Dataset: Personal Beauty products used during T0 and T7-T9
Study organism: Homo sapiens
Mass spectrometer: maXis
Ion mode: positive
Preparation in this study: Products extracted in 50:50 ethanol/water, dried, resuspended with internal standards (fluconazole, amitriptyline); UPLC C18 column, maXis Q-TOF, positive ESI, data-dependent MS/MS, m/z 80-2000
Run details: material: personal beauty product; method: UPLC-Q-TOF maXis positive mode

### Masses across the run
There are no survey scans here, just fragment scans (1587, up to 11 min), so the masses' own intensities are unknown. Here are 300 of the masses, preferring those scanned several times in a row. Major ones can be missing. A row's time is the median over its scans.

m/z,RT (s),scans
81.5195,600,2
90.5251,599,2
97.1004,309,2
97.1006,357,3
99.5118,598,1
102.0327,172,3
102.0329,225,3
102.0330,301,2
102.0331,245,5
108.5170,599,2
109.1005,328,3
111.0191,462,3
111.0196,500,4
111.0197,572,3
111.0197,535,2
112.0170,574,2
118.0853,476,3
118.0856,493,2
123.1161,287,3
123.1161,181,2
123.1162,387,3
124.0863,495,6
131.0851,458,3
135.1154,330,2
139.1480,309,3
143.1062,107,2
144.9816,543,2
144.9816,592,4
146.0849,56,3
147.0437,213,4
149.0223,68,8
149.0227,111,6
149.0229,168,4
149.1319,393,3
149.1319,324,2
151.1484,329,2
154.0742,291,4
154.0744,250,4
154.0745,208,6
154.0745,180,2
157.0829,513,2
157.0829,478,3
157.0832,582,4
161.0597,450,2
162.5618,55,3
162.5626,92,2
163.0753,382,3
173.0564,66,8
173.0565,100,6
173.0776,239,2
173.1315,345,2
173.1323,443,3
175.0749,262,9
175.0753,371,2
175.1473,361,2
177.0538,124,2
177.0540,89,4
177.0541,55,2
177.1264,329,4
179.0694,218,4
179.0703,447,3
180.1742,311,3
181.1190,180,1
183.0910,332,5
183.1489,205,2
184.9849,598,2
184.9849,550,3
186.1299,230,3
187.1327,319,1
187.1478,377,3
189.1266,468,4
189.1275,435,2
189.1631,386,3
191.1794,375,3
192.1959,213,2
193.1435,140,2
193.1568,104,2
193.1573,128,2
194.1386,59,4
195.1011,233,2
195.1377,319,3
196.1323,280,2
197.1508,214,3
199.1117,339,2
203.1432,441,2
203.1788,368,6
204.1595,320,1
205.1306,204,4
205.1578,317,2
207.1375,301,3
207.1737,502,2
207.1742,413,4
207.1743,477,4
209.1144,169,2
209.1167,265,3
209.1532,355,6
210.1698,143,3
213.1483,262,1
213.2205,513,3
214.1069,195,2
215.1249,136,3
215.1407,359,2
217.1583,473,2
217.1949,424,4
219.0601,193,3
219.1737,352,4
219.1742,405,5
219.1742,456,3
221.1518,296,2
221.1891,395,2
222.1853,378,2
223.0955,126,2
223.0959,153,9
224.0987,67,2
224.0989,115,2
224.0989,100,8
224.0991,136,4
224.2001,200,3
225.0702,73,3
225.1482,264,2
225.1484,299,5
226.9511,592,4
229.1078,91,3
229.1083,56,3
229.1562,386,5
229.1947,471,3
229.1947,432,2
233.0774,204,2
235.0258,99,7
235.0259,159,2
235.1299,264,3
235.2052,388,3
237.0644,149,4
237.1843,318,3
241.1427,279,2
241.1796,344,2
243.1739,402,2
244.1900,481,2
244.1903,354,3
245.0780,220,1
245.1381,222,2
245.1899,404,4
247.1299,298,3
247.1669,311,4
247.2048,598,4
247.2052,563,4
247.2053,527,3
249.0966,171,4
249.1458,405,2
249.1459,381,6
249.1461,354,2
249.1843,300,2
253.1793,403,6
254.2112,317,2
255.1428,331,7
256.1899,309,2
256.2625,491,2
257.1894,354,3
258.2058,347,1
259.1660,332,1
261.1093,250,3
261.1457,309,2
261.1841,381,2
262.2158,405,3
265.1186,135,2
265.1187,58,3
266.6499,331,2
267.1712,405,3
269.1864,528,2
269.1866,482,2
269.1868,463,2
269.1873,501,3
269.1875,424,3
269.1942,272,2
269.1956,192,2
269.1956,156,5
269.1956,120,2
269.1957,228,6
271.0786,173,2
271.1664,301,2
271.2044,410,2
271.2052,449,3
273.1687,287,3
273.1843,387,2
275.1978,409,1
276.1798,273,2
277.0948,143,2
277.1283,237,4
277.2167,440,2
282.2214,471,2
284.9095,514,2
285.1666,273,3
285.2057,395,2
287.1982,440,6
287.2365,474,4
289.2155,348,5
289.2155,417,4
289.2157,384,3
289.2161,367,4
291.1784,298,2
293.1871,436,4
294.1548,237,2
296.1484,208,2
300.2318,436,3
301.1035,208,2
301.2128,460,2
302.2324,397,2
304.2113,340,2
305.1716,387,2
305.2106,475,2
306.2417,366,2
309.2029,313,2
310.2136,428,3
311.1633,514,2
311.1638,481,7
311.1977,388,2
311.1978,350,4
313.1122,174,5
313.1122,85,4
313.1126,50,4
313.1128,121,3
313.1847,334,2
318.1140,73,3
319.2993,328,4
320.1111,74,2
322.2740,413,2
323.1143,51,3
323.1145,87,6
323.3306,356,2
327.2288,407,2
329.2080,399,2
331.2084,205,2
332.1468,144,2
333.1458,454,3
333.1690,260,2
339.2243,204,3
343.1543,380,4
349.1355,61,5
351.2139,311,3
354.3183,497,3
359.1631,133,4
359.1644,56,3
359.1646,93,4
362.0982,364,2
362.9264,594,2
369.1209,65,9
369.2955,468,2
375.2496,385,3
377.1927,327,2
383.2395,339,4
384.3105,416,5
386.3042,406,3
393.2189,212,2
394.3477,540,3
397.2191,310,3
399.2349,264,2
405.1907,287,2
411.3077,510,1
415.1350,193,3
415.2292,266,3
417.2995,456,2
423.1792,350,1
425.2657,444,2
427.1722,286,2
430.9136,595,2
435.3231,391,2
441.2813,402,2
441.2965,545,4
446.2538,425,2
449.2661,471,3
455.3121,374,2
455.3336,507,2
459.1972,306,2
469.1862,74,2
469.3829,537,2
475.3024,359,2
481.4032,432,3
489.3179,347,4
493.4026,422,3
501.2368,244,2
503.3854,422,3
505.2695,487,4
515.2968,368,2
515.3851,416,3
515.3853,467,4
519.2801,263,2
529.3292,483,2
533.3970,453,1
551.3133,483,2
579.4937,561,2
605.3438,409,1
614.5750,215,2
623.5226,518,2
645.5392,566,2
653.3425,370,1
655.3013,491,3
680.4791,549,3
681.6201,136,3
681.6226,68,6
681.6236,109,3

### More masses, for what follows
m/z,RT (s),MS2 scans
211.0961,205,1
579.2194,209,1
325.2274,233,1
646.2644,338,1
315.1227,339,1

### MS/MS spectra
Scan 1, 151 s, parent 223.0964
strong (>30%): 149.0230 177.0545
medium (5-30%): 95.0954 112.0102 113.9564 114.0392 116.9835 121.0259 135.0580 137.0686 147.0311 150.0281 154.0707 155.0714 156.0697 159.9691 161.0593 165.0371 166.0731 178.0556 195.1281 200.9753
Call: Ion C12H15O4+, likely [M+H]+ of C12H14O4; structure open.

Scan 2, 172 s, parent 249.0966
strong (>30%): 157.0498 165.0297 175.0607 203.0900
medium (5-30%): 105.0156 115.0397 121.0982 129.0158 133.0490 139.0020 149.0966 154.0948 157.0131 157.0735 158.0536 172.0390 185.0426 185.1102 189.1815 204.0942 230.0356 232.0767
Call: Ion C10H17O7+, likely [M+H]+ of C10H16O7; structure open. Much of the strong signal is not assigned to this ion.

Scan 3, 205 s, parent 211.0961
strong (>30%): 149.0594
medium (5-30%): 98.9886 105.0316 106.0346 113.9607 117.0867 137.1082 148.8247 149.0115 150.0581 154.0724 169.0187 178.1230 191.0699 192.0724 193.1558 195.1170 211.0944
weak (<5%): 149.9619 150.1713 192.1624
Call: [M+H]+ of C11H14O4; best candidate, uncertain: 2-(2-Hydroxyethoxy)ethyl benzoate, O=C(OCCOCCO)c1ccccc1. Confidence 0.58.
Assigned peaks:
- 211.0944: C11H15O4+ precursor
- 149.0594: C9H9O2+ (C2H6O2 lost)
Candidates for C11H14O4 [M+H]+, with the chance of each:
- 2-(2-Hydroxyethoxy)ethyl benzoate, O=C(OCCOCCO)c1ccccc1 (58%)
- other (42%)

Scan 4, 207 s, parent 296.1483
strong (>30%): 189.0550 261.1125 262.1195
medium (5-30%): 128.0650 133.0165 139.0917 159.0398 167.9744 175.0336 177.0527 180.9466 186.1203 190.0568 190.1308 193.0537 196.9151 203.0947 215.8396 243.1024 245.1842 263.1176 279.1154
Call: Tentatively Meranzin, COc1ccc2ccc(=O)oc2c1CC(O)C(C)(C)O or a related isomer (C15H18O5, [M+NH4]+). Confidence 0.57. Likely class: Coumarins and derivatives.
Assigned peaks:
- 261.1125: C15H17O4+ (H2O + NH3 lost)
- 243.1024: C15H15O3+ (2 H2O + NH3 lost)
Candidates for C15H18O5 [M+NH4]+, with the chance of each:
- Meranzin, COc1ccc2ccc(=O)oc2c1CC(O)C(C)(C)O (43%)
- 8-(2,3-dihydroxypentyl)-7-methoxychromen-2-one, CCC(O)C(O)Cc1c(OC)ccc2ccc(=O)oc12 (5%)
- Ulopterol, COc1cc2oc(=O)ccc2cc1CC(O)C(C)(C)O (4%)
- other (48%)

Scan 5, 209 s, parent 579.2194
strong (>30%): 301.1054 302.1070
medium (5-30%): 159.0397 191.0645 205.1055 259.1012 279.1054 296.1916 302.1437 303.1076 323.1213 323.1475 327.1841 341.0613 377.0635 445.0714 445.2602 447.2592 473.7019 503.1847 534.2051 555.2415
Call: Comes out with scan 4, and together they fit one molecule, C15H18O5, as [M+NH4]+ there and [2M+Na]+ here. Tentatively Meranzin, COc1ccc2ccc(=O)oc2c1CC(O)C(C)(C)O or a related isomer (C15H18O5, [2M+Na]+). Another ion of the same compound would help confirm this. Confidence 0.53.
Assigned peaks:
- 503.1847: C24H32NaO10+ (C6H4 lost)
- 377.0635: C19H14NaO7+
- 341.0613: C16H14NaO7+
- 259.1012: C8H19O9+
- 205.1055: C9H17O5+

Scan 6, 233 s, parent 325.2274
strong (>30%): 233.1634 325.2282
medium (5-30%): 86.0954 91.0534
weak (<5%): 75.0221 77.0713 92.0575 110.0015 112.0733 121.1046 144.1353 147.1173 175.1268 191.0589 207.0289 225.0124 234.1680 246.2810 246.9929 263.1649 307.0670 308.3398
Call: [M]+ of C21H29N2O, probably Denatonium, CC[N+](CC)(CC(=O)Nc1c(C)cccc1C)Cc1ccccc1. Confidence 0.84. Likely class: Carboxylic acids and derivatives.
Assigned peaks:
- 325.2282: C21H29N2O+ precursor
- 233.1634: C14H21N2O+ (C7H8 lost)
- 91.0534: C7H7+ benzyl/tropylium
- 86.0954: C5H12N+
Candidates for C21H29N2O [M]+, with the chance of each:
- Denatonium, CC[N+](CC)(CC(=O)Nc1c(C)cccc1C)Cc1ccccc1 (84%)
- other (16%)

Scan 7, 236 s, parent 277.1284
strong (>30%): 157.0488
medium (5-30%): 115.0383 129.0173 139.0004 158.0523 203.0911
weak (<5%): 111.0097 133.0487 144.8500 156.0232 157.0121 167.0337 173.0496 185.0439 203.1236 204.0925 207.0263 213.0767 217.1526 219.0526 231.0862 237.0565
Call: [M+H]+ of C12H20O7, probably Triethyl citrate, CCOC(=O)CC(O)(CC(=O)OCC)C(=O)OCC. Confidence 0.89. Likely class: Carboxylic acids and derivatives.
Assigned peaks:
- 203.0911: C9H15O5+ (C3H6O2 lost)
- 157.0488: C7H9O4+
- 129.0173: C5H5O4+
- 115.0383: C5H7O3+
Candidates for C12H20O7 [M+H]+, with the chance of each:
- Triethyl citrate, CCOC(=O)CC(O)(CC(=O)OCC)C(=O)OCC (89%)
- other (11%)

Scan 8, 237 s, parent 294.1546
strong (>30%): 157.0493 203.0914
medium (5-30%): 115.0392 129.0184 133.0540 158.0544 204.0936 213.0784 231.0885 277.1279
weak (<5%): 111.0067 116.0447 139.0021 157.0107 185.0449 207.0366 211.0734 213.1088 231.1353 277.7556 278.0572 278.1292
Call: Comes out with scan 7, and together they fit one molecule, C12H20O7, as [M+H]+ there and [M+NH4]+ here. Tentatively Triethyl citrate, CCOC(=O)CC(O)(CC(=O)OCC)C(=O)OCC or a related isomer (C12H20O7, [M+NH4]+). Confidence 0.63.
Assigned peaks:
- 277.1279: C12H21O7+ (NH3 lost)
- 203.0914: C9H15O5+ (C3H9NO2 lost)
- 157.0493: C7H9O4+
- 129.0184: C5H5O4+
- 115.0392: C5H7O3+
Candidates for C12H20O7 [M+NH4]+, with the chance of each:
- Triethyl citrate, CCOC(=O)CC(O)(CC(=O)OCC)C(=O)OCC (26%)
- CCOC(=O)C1OC(C)(OCC)OC1C(=O)OCC (12%)
- CCOC(=O)C(O)C1CCC(C(O)C(=O)OCC)O1 (8%)
- triethyl 1-hydroxypropane-1,2,3-tricarboxylate, CCOC(=O)CC(C(=O)OCC)C(O)C(=O)OCC (7%)
- diethyl 3-hydroxy-3-(2-methoxyacetyl)pentanedioate, CCOC(=O)CC(O)(CC(=O)OCC)C(=O)COC (5%)
- other (42%)

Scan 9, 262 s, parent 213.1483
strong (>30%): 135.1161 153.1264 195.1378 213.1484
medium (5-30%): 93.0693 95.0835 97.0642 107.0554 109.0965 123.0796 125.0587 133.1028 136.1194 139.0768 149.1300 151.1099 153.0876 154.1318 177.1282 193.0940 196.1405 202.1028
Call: [M+H]+ of C12H20O3; best candidate, uncertain: Dihydrojasmonic Acid, CCCCCC1C(=O)CCC1CC(=O)O. Confidence 0.56.
Assigned peaks:
- 213.1484: C12H21O3+ precursor
- 195.1378: C12H19O2+ (H2O lost)
- 177.1282: C12H17O+ (2 H2O lost)
- 153.1264: C10H17O+ (C2H4O2 lost)
- 135.1161: C10H15+ (C2H6O3 lost)
- 125.0587: C7H9O2+ (C5H12O lost)
- 123.0796: C8H11O+ (C4H10O2 lost)
- 97.0642: C6H9O+
- 93.0693: C7H9+
Candidates for C12H20O3 [M+H]+, with the chance of each:
- Dihydrojasmonic Acid, CCCCCC1C(=O)CCC1CC(=O)O (56%)
- other (44%)

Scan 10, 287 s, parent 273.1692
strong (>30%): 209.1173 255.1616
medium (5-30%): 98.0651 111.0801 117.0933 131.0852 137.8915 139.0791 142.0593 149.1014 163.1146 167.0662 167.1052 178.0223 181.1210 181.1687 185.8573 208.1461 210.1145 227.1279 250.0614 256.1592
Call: Ion C14H25O5+, likely [M+H]+ of C14H24O5; structure open. Confidence 0.79.
Assigned peaks:
- 227.1279: C12H19O4+ (C2H6O lost)
- 209.1173: C12H17O3+
- 181.1210: C11H17O2+ (C3H8O3 lost)
- 167.1052: C10H15O2+
- 131.0852: C10H11+
- 111.0801: C7H11O+

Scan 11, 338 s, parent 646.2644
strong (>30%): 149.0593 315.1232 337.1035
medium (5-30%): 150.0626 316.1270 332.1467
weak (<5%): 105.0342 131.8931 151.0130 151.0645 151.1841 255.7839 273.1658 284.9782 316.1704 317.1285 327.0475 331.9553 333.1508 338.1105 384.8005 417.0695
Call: [2M+NH4]+ of C18H18O5; best candidate, uncertain: Diethylene glycol dibenzoate, O=C(OCCOCCOC(=O)c1ccccc1)c1ccccc1. Another ion of the same compound would help confirm this. Confidence 0.63.
Assigned peaks:
- 315.1232: C18H19O5+
- 149.0593: C9H9O2+

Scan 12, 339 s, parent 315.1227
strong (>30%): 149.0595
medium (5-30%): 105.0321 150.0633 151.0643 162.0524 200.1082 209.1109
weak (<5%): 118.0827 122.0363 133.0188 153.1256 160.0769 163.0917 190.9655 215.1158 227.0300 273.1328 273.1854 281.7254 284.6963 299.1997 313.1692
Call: Elutes with scan 11, and the two masses fit one molecule, C18H18O5, as [2M+NH4]+ there and [M+H]+ here. Tentatively Diethylene glycol dibenzoate, O=C(OCCOCCOC(=O)c1ccccc1)c1ccccc1 or a related isomer (C18H18O5, [M+H]+). Confidence 0.57.
Assigned peaks:
- 149.0595: C9H9O2+
- 105.0321: C7H5O+
Candidates for C18H18O5 [M+H]+, with the chance of each:
- Diethylene glycol dibenzoate, O=C(OCCOCCOC(=O)c1ccccc1)c1ccccc1 (43%)
- other (57%)

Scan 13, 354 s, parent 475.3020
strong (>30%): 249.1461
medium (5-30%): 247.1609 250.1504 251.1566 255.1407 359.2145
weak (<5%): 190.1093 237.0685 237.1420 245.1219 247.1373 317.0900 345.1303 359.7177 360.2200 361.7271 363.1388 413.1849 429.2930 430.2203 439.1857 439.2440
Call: [2M+Na]+ of C13H22O3; best candidate, uncertain: Methyl dihydrojasmonate, CCCCCC1C(=O)CCC1CC(=O)OC. Another ion of the same compound would help confirm this. Confidence 0.68.

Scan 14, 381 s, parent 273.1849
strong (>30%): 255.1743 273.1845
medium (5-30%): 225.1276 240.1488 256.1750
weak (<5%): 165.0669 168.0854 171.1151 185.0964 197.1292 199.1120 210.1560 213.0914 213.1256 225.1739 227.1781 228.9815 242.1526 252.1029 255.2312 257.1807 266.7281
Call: Ion C18H25O2+, likely [M+H]+ of C18H24O2; structure open. Confidence 0.80.
Assigned peaks:
- 273.1845: C18H25O2+ precursor
- 255.1743: C18H23O+ (H2O lost)
- 227.1781: C17H23+ (CH2O2 lost)
- 225.1276: C16H17O+
- 213.1256: C15H17O+ (C3H8O lost)
- 199.1120: C14H15O+ (C4H10O lost)
- 185.0964: C13H13O+ (C5H12O lost)
Candidates for C18H24O2 [M+H]+, with the chance of each:
- Galaxolidone, CC1COC(=O)c2cc3c(cc21)C(C)(C)C(C)C3(C)C (15%)
- other (85%)

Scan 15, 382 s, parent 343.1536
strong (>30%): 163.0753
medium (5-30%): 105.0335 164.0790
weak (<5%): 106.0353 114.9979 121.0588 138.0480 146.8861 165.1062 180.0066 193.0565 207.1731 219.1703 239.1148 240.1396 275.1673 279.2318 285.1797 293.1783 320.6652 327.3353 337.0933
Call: [M+H]+ of C20H22O5, probably Di(propylene glycol) dibenzoate, CC(COCC(C)OC(=O)c1ccccc1)OC(=O)c1ccccc1. This scan alone may not settle the call. Confidence 0.78.
Assigned peaks:
- 163.0753: C10H11O2+ (piece *CC(C)OC(=O)c1ccccc1)
- 105.0335: C7H5O+ benzoyl
Candidates for C20H22O5 [M+H]+, with the chance of each:
- Di(propylene glycol) dibenzoate, CC(COCC(C)OC(=O)c1ccccc1)OC(=O)c1ccccc1 (78%)
- other (22%)

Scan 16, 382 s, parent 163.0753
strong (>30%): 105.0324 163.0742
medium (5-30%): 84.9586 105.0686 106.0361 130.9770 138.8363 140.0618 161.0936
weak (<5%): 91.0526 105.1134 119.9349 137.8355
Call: Ion C10H11O2+, likely [M+H]+ of C10H10O2; structure open. Confidence 0.84.
Assigned peaks:
- 163.0742: C10H11O2+ precursor
- 105.0686: C8H9+ (C2H2O2 lost)
- 105.0324: C7H5O+ (C3H6O lost)

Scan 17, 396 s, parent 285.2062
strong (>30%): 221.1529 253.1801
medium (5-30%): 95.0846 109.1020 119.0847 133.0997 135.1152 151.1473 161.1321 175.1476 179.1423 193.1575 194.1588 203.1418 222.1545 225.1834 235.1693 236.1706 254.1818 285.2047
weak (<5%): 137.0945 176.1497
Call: Ion C16H29O4+, likely [M+H]+ of C16H28O4; structure open. Confidence 0.96.
Assigned peaks:
- 285.2047: C16H29O4+ precursor
- 253.1801: C15H25O3+ (CH4O lost)
- 235.1693: C15H23O2+
- 225.1834: C14H25O2+ (C2H4O2 lost)
- 221.1529: C14H21O2+
- 203.1418: C14H19O+
- 193.1575: C13H21O+ (C3H8O3 lost)
- 179.1423: C12H19O+
- 175.1476: C13H19+
- 151.1473: C11H19+
- 137.0945: C9H13O+
- 133.0997: C10H13+
- 119.0847: C9H11+
- 109.1020: C8H13+
- 95.0846: C7H11+

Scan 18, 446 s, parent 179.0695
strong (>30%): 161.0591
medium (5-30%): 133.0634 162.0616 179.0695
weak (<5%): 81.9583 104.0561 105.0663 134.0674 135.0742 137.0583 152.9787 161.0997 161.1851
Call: [M+H]+ of 4-Methoxycinnamic acid (C10H10O3); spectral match. O=C(O)C=Cc1ccc(OC)cc1 The spectrum does not separate it from 3-Methoxycinnamic acid (COc1cccc(C=CC(=O)O)c1). Class: Cinnamic acids and derivatives.
Assigned peaks:
- 179.0695: C10H11O3+ precursor
- 161.0591: C10H9O2+ (H2O lost)
- 137.0583: C8H9O2+ (C2H2O lost)
- 133.0634: C9H9O+ (CH2O2 lost)

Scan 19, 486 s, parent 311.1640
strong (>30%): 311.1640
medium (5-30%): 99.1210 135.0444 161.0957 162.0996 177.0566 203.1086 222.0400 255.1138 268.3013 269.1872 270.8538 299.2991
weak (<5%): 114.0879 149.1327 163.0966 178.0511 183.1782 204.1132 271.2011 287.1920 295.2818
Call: [M+H]+ of C20H22O3; best candidate, uncertain: Avobenzone, COc1ccc(C(=O)CC(=O)c2ccc(C(C)(C)C)cc2)cc1.

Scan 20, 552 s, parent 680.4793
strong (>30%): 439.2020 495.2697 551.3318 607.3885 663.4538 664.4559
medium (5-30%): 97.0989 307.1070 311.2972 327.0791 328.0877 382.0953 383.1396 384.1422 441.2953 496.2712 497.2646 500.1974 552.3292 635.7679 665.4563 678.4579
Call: [M+NH4]+ of C42H63O4P, probably Tris(2,4-di-tert-butylphenyl)phosphate, CC(C)(C)c1ccc(OP(=O)(Oc2ccc(C(C)(C)C)cc2C(C)(C)C)Oc2ccc(C(C)(C)C)cc2C(C)(C)C)c(C(C)(C)C)c1. Confidence 0.75. Likely class: Organic phosphoric acids and derivatives.
Assigned peaks:
- 663.4538: C42H64O4P+ (NH3 lost)
- 607.3885: C38H56O4P+ (C4H11N lost)
- 551.3318: C34H48O4P+
- 495.2697: C30H40O4P+
- 439.2020: C26H32O4P+
- 383.1396: C22H24O4P+
- 307.1070: C16H20O4P+
Candidates for C42H63O4P [M+NH4]+, with the chance of each:
- Tris(2,4-di-tert-butylphenyl)phosphate, CC(C)(C)c1ccc(OP(=O)(Oc2ccc(C(C)(C)C)cc2C(C)(C)C)Oc2ccc(C(C)(C)C)cc2C(C)(C)C)c(C(C)(C)C)c1 (75%)
- other (25%)

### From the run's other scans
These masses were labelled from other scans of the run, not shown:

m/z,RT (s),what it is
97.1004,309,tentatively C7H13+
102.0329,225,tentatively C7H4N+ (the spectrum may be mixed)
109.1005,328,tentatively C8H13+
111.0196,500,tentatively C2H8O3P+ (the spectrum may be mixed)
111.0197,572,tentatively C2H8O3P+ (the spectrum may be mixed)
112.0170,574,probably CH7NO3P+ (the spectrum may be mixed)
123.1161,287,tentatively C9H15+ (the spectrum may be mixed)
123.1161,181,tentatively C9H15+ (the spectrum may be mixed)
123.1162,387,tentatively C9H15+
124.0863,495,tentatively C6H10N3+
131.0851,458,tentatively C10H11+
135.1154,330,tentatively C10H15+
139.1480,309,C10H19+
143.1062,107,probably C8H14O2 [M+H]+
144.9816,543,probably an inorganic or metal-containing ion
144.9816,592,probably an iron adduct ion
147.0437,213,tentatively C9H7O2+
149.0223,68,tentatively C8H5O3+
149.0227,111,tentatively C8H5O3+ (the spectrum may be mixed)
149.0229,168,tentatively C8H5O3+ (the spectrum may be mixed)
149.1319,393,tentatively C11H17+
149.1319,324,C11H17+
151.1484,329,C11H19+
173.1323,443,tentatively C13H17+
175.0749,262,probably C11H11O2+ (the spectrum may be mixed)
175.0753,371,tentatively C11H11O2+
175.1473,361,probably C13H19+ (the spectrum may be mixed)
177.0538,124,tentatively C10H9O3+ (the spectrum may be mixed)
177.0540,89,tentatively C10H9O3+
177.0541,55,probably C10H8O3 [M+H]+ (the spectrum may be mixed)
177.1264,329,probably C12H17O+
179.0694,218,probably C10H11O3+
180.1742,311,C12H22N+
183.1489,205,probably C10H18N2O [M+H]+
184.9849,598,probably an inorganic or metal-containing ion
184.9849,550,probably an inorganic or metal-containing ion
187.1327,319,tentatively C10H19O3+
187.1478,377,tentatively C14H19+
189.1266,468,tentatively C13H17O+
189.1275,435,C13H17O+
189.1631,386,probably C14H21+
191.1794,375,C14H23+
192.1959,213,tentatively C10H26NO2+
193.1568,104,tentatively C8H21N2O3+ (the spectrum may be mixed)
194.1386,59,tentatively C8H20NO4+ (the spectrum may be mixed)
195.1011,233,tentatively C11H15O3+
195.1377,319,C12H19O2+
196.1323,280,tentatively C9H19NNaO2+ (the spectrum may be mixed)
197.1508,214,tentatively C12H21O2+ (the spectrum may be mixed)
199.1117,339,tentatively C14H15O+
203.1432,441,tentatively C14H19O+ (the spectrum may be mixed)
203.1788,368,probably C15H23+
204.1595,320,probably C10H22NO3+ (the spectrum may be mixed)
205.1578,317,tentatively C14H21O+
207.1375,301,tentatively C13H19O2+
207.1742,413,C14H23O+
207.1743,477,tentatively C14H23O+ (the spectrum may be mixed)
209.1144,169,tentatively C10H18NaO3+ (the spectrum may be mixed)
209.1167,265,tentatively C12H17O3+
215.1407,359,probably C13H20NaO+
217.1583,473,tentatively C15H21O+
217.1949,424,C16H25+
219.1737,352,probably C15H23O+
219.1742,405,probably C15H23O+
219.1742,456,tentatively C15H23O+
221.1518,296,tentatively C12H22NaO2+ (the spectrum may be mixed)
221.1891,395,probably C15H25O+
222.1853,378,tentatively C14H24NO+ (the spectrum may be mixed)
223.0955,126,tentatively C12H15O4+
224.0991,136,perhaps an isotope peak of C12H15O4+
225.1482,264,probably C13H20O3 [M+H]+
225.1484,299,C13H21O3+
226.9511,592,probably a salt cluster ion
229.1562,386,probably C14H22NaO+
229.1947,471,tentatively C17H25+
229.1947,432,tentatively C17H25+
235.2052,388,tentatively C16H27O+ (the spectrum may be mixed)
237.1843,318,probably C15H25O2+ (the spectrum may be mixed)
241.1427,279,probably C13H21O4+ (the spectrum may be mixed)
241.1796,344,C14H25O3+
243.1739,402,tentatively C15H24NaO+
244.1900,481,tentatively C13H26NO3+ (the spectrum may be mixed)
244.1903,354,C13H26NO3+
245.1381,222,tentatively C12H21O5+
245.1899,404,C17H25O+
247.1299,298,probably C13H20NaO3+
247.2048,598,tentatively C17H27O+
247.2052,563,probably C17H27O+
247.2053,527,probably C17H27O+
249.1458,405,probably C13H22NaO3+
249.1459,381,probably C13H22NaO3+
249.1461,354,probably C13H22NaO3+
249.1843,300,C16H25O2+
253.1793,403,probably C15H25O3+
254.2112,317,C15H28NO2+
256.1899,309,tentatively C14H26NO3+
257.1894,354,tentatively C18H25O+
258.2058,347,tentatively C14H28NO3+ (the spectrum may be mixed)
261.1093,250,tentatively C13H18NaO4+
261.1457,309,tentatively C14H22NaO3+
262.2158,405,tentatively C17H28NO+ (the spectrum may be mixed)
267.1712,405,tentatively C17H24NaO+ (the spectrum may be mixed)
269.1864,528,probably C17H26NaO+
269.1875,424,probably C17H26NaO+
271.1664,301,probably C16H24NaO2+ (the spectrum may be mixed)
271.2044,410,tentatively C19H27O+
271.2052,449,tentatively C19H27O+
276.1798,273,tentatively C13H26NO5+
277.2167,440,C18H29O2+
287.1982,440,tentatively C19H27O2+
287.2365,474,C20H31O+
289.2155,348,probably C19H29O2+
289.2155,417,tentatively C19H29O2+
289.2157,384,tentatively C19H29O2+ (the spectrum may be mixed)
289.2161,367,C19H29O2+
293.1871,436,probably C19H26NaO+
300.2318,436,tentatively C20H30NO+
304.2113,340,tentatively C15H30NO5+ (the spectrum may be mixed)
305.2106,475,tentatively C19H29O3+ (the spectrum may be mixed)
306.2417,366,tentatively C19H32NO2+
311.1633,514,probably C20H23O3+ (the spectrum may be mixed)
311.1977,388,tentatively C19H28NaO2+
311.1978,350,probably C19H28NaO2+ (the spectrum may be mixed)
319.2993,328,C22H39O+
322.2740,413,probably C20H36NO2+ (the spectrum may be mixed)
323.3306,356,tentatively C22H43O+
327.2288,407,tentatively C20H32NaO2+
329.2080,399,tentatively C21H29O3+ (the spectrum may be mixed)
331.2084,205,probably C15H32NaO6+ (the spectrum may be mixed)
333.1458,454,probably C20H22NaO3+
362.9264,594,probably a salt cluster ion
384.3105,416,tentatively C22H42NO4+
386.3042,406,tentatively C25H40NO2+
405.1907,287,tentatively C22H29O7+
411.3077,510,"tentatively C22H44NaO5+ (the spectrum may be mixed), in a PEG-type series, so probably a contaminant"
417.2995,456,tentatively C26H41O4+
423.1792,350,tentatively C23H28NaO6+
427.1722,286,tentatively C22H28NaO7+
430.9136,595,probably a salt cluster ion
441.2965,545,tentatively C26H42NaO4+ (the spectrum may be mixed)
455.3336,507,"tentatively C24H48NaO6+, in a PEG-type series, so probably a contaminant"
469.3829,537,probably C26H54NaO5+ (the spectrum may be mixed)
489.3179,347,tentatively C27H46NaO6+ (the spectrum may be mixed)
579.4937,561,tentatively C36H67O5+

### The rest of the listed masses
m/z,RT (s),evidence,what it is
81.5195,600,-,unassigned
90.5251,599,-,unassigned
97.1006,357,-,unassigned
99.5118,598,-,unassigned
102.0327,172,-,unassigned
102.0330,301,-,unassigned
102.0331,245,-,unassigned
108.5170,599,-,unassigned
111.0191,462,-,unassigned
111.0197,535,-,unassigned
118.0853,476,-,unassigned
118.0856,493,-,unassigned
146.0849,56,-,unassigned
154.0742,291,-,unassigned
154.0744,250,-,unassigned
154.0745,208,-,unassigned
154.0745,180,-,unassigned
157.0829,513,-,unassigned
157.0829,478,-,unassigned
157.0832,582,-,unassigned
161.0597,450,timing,probably [M+H-H2O]+ of the molecule that gives 179.0703 (putatively 4-Methoxycinnamic acid or an isomer)
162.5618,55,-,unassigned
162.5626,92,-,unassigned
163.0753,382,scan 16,probably C10H10O2 [M+H]+
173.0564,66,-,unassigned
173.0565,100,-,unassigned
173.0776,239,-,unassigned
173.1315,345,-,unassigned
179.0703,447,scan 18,"putatively 4-Methoxycinnamic acid or an isomer, C10H10O3 [M+H]+"
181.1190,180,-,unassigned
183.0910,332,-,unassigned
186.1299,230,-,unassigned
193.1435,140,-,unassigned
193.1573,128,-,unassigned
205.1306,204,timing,probably [M+Na]+ of the molecule that gives 183.1489 (C10H18N2O)
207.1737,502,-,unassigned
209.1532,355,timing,probably [M+H-H2O]+ of the molecule that gives 475.3024 (tentatively Methyl dihydrojasmonate)
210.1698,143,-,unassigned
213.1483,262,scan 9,"tentatively Dihydrojasmonic Acid, C12H20O3 [M+H]+"
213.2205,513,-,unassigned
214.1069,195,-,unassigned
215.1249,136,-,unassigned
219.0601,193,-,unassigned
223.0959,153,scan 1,probably C12H14O4 [M+H]+
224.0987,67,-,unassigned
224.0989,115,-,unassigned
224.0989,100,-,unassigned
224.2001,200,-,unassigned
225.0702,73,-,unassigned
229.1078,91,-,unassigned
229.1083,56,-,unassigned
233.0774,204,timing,"probably [M+Na]+ of the molecule that gives 211.0961 (tentatively 2-(2-Hydroxyethoxy)ethyl benzoate), usually a lab contaminant"
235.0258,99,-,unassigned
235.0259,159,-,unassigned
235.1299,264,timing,probably [M+Na]+ of the molecule that gives 213.1483 (tentatively Dihydrojasmonic Acid)
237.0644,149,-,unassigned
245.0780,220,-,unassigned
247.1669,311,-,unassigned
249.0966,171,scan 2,probably C10H16O7 [M+H]+ (the spectrum may be mixed)
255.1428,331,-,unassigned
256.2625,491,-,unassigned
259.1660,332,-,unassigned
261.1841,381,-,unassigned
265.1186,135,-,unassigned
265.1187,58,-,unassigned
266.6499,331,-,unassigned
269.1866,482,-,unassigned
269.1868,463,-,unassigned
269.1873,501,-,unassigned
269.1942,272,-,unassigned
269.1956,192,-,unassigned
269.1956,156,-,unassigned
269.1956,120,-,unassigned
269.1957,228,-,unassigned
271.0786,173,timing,probably [M+Na]+ of the molecule that gives 249.0966 (C10H16O7)
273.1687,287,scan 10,probably C14H24O5 [M+H]+
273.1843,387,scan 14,probably C18H24O2 [M+H]+
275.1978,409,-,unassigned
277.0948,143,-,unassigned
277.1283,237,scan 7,"likely Triethyl citrate, C12H20O7 [M+H]+, usually a lab contaminant"
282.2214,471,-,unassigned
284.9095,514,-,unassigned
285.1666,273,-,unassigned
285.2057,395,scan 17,probably C16H28O4 [M+H]+
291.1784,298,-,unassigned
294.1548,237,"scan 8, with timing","probably [M+NH4]+ of the molecule that gives 277.1283 (likely Triethyl citrate), usually a lab contaminant"
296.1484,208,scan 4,"tentatively Meranzin or an isomer, C15H18O5 [M+NH4]+"
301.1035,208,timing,probably [M+Na]+ of the molecule that gives 296.1484 (tentatively Meranzin or an isomer)
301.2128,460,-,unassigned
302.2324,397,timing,probably [M+NH4]+ of the molecule that gives 285.2057 (C16H28O4)
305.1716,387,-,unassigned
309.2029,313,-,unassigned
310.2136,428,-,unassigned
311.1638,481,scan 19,"tentatively Avobenzone, C20H22O3 [M+H]+"
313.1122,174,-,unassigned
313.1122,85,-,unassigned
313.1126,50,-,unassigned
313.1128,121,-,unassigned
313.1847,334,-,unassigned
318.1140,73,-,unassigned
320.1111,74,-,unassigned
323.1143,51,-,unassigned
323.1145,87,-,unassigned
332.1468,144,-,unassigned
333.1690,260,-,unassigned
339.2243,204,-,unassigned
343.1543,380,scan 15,"likely Di(propylene glycol) dibenzoate, C20H22O5 [M+H]+, usually a lab contaminant"
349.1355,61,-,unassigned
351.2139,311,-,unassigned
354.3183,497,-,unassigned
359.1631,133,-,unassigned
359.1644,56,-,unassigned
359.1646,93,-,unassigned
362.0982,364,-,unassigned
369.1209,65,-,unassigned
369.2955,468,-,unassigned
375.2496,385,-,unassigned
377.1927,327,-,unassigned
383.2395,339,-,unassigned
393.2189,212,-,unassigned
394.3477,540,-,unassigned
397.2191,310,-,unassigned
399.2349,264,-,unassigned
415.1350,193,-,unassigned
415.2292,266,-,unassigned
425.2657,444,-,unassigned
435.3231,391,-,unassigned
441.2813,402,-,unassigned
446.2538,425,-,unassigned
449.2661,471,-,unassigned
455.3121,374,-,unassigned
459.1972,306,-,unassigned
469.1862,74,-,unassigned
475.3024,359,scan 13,"tentatively Methyl dihydrojasmonate, C13H22O3 [2M+Na]+"
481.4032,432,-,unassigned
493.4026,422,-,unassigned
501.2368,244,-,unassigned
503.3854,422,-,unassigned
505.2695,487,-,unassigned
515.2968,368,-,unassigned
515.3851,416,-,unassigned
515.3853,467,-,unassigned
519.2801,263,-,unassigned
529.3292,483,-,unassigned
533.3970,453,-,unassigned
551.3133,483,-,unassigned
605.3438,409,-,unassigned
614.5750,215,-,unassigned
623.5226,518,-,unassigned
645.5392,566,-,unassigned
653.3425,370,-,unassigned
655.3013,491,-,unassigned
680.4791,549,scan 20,"likely Tris(2,4-di-tert-butylphenyl)phosphate, C42H63O4P [M+NH4]+, usually a lab contaminant"
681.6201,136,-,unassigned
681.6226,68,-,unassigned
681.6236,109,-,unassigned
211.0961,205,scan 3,"tentatively 2-(2-Hydroxyethoxy)ethyl benzoate, C11H14O4 [M+H]+, usually a lab contaminant"
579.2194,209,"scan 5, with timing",probably [2M+Na]+ of the molecule that gives 296.1484 (tentatively Meranzin or an isomer)
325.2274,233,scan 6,"likely Denatonium, C21H29N2O [M]+, usually a lab contaminant"
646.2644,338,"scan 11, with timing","probably [2M+NH4]+ of the molecule that gives 315.1227 (tentatively Diethylene glycol dibenzoate or an isomer), usually a lab contaminant"
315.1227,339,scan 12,"tentatively Diethylene glycol dibenzoate or an isomer, C18H18O5 [M+H]+, usually a lab contaminant"

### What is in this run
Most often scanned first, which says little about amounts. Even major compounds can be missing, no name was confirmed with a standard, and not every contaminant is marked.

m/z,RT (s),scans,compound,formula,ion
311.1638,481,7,tentatively Avobenzone,C20H22O3,[M+H]+
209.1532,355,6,tentatively Methyl dihydrojasmonate,C13H22O3,probably [M+H-H2O]+
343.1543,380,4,"likely Di(propylene glycol) dibenzoate, usually a lab contaminant",C20H22O5,[M+H]+
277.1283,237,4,"likely Triethyl citrate, usually a lab contaminant",C12H20O7,[M+H]+
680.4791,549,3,"likely Tris(2,4-di-tert-butylphenyl)phosphate, usually a lab contaminant",C42H63O4P,[M+NH4]+
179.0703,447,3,putatively 4-Methoxycinnamic acid or an isomer,C10H10O3,[M+H]+
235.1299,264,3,tentatively Dihydrojasmonic Acid,C12H20O3,probably [M+Na]+
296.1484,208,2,tentatively Meranzin or an isomer,C15H18O5,[M+NH4]+
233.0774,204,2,"tentatively 2-(2-Hydroxyethoxy)ethyl benzoate, usually a lab contaminant",C11H14O4,probably [M+Na]+
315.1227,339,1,"tentatively Diethylene glycol dibenzoate or an isomer, usually a lab contaminant",C18H18O5,[M+H]+
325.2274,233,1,"likely Denatonium, usually a lab contaminant",C21H29N2O,[M]+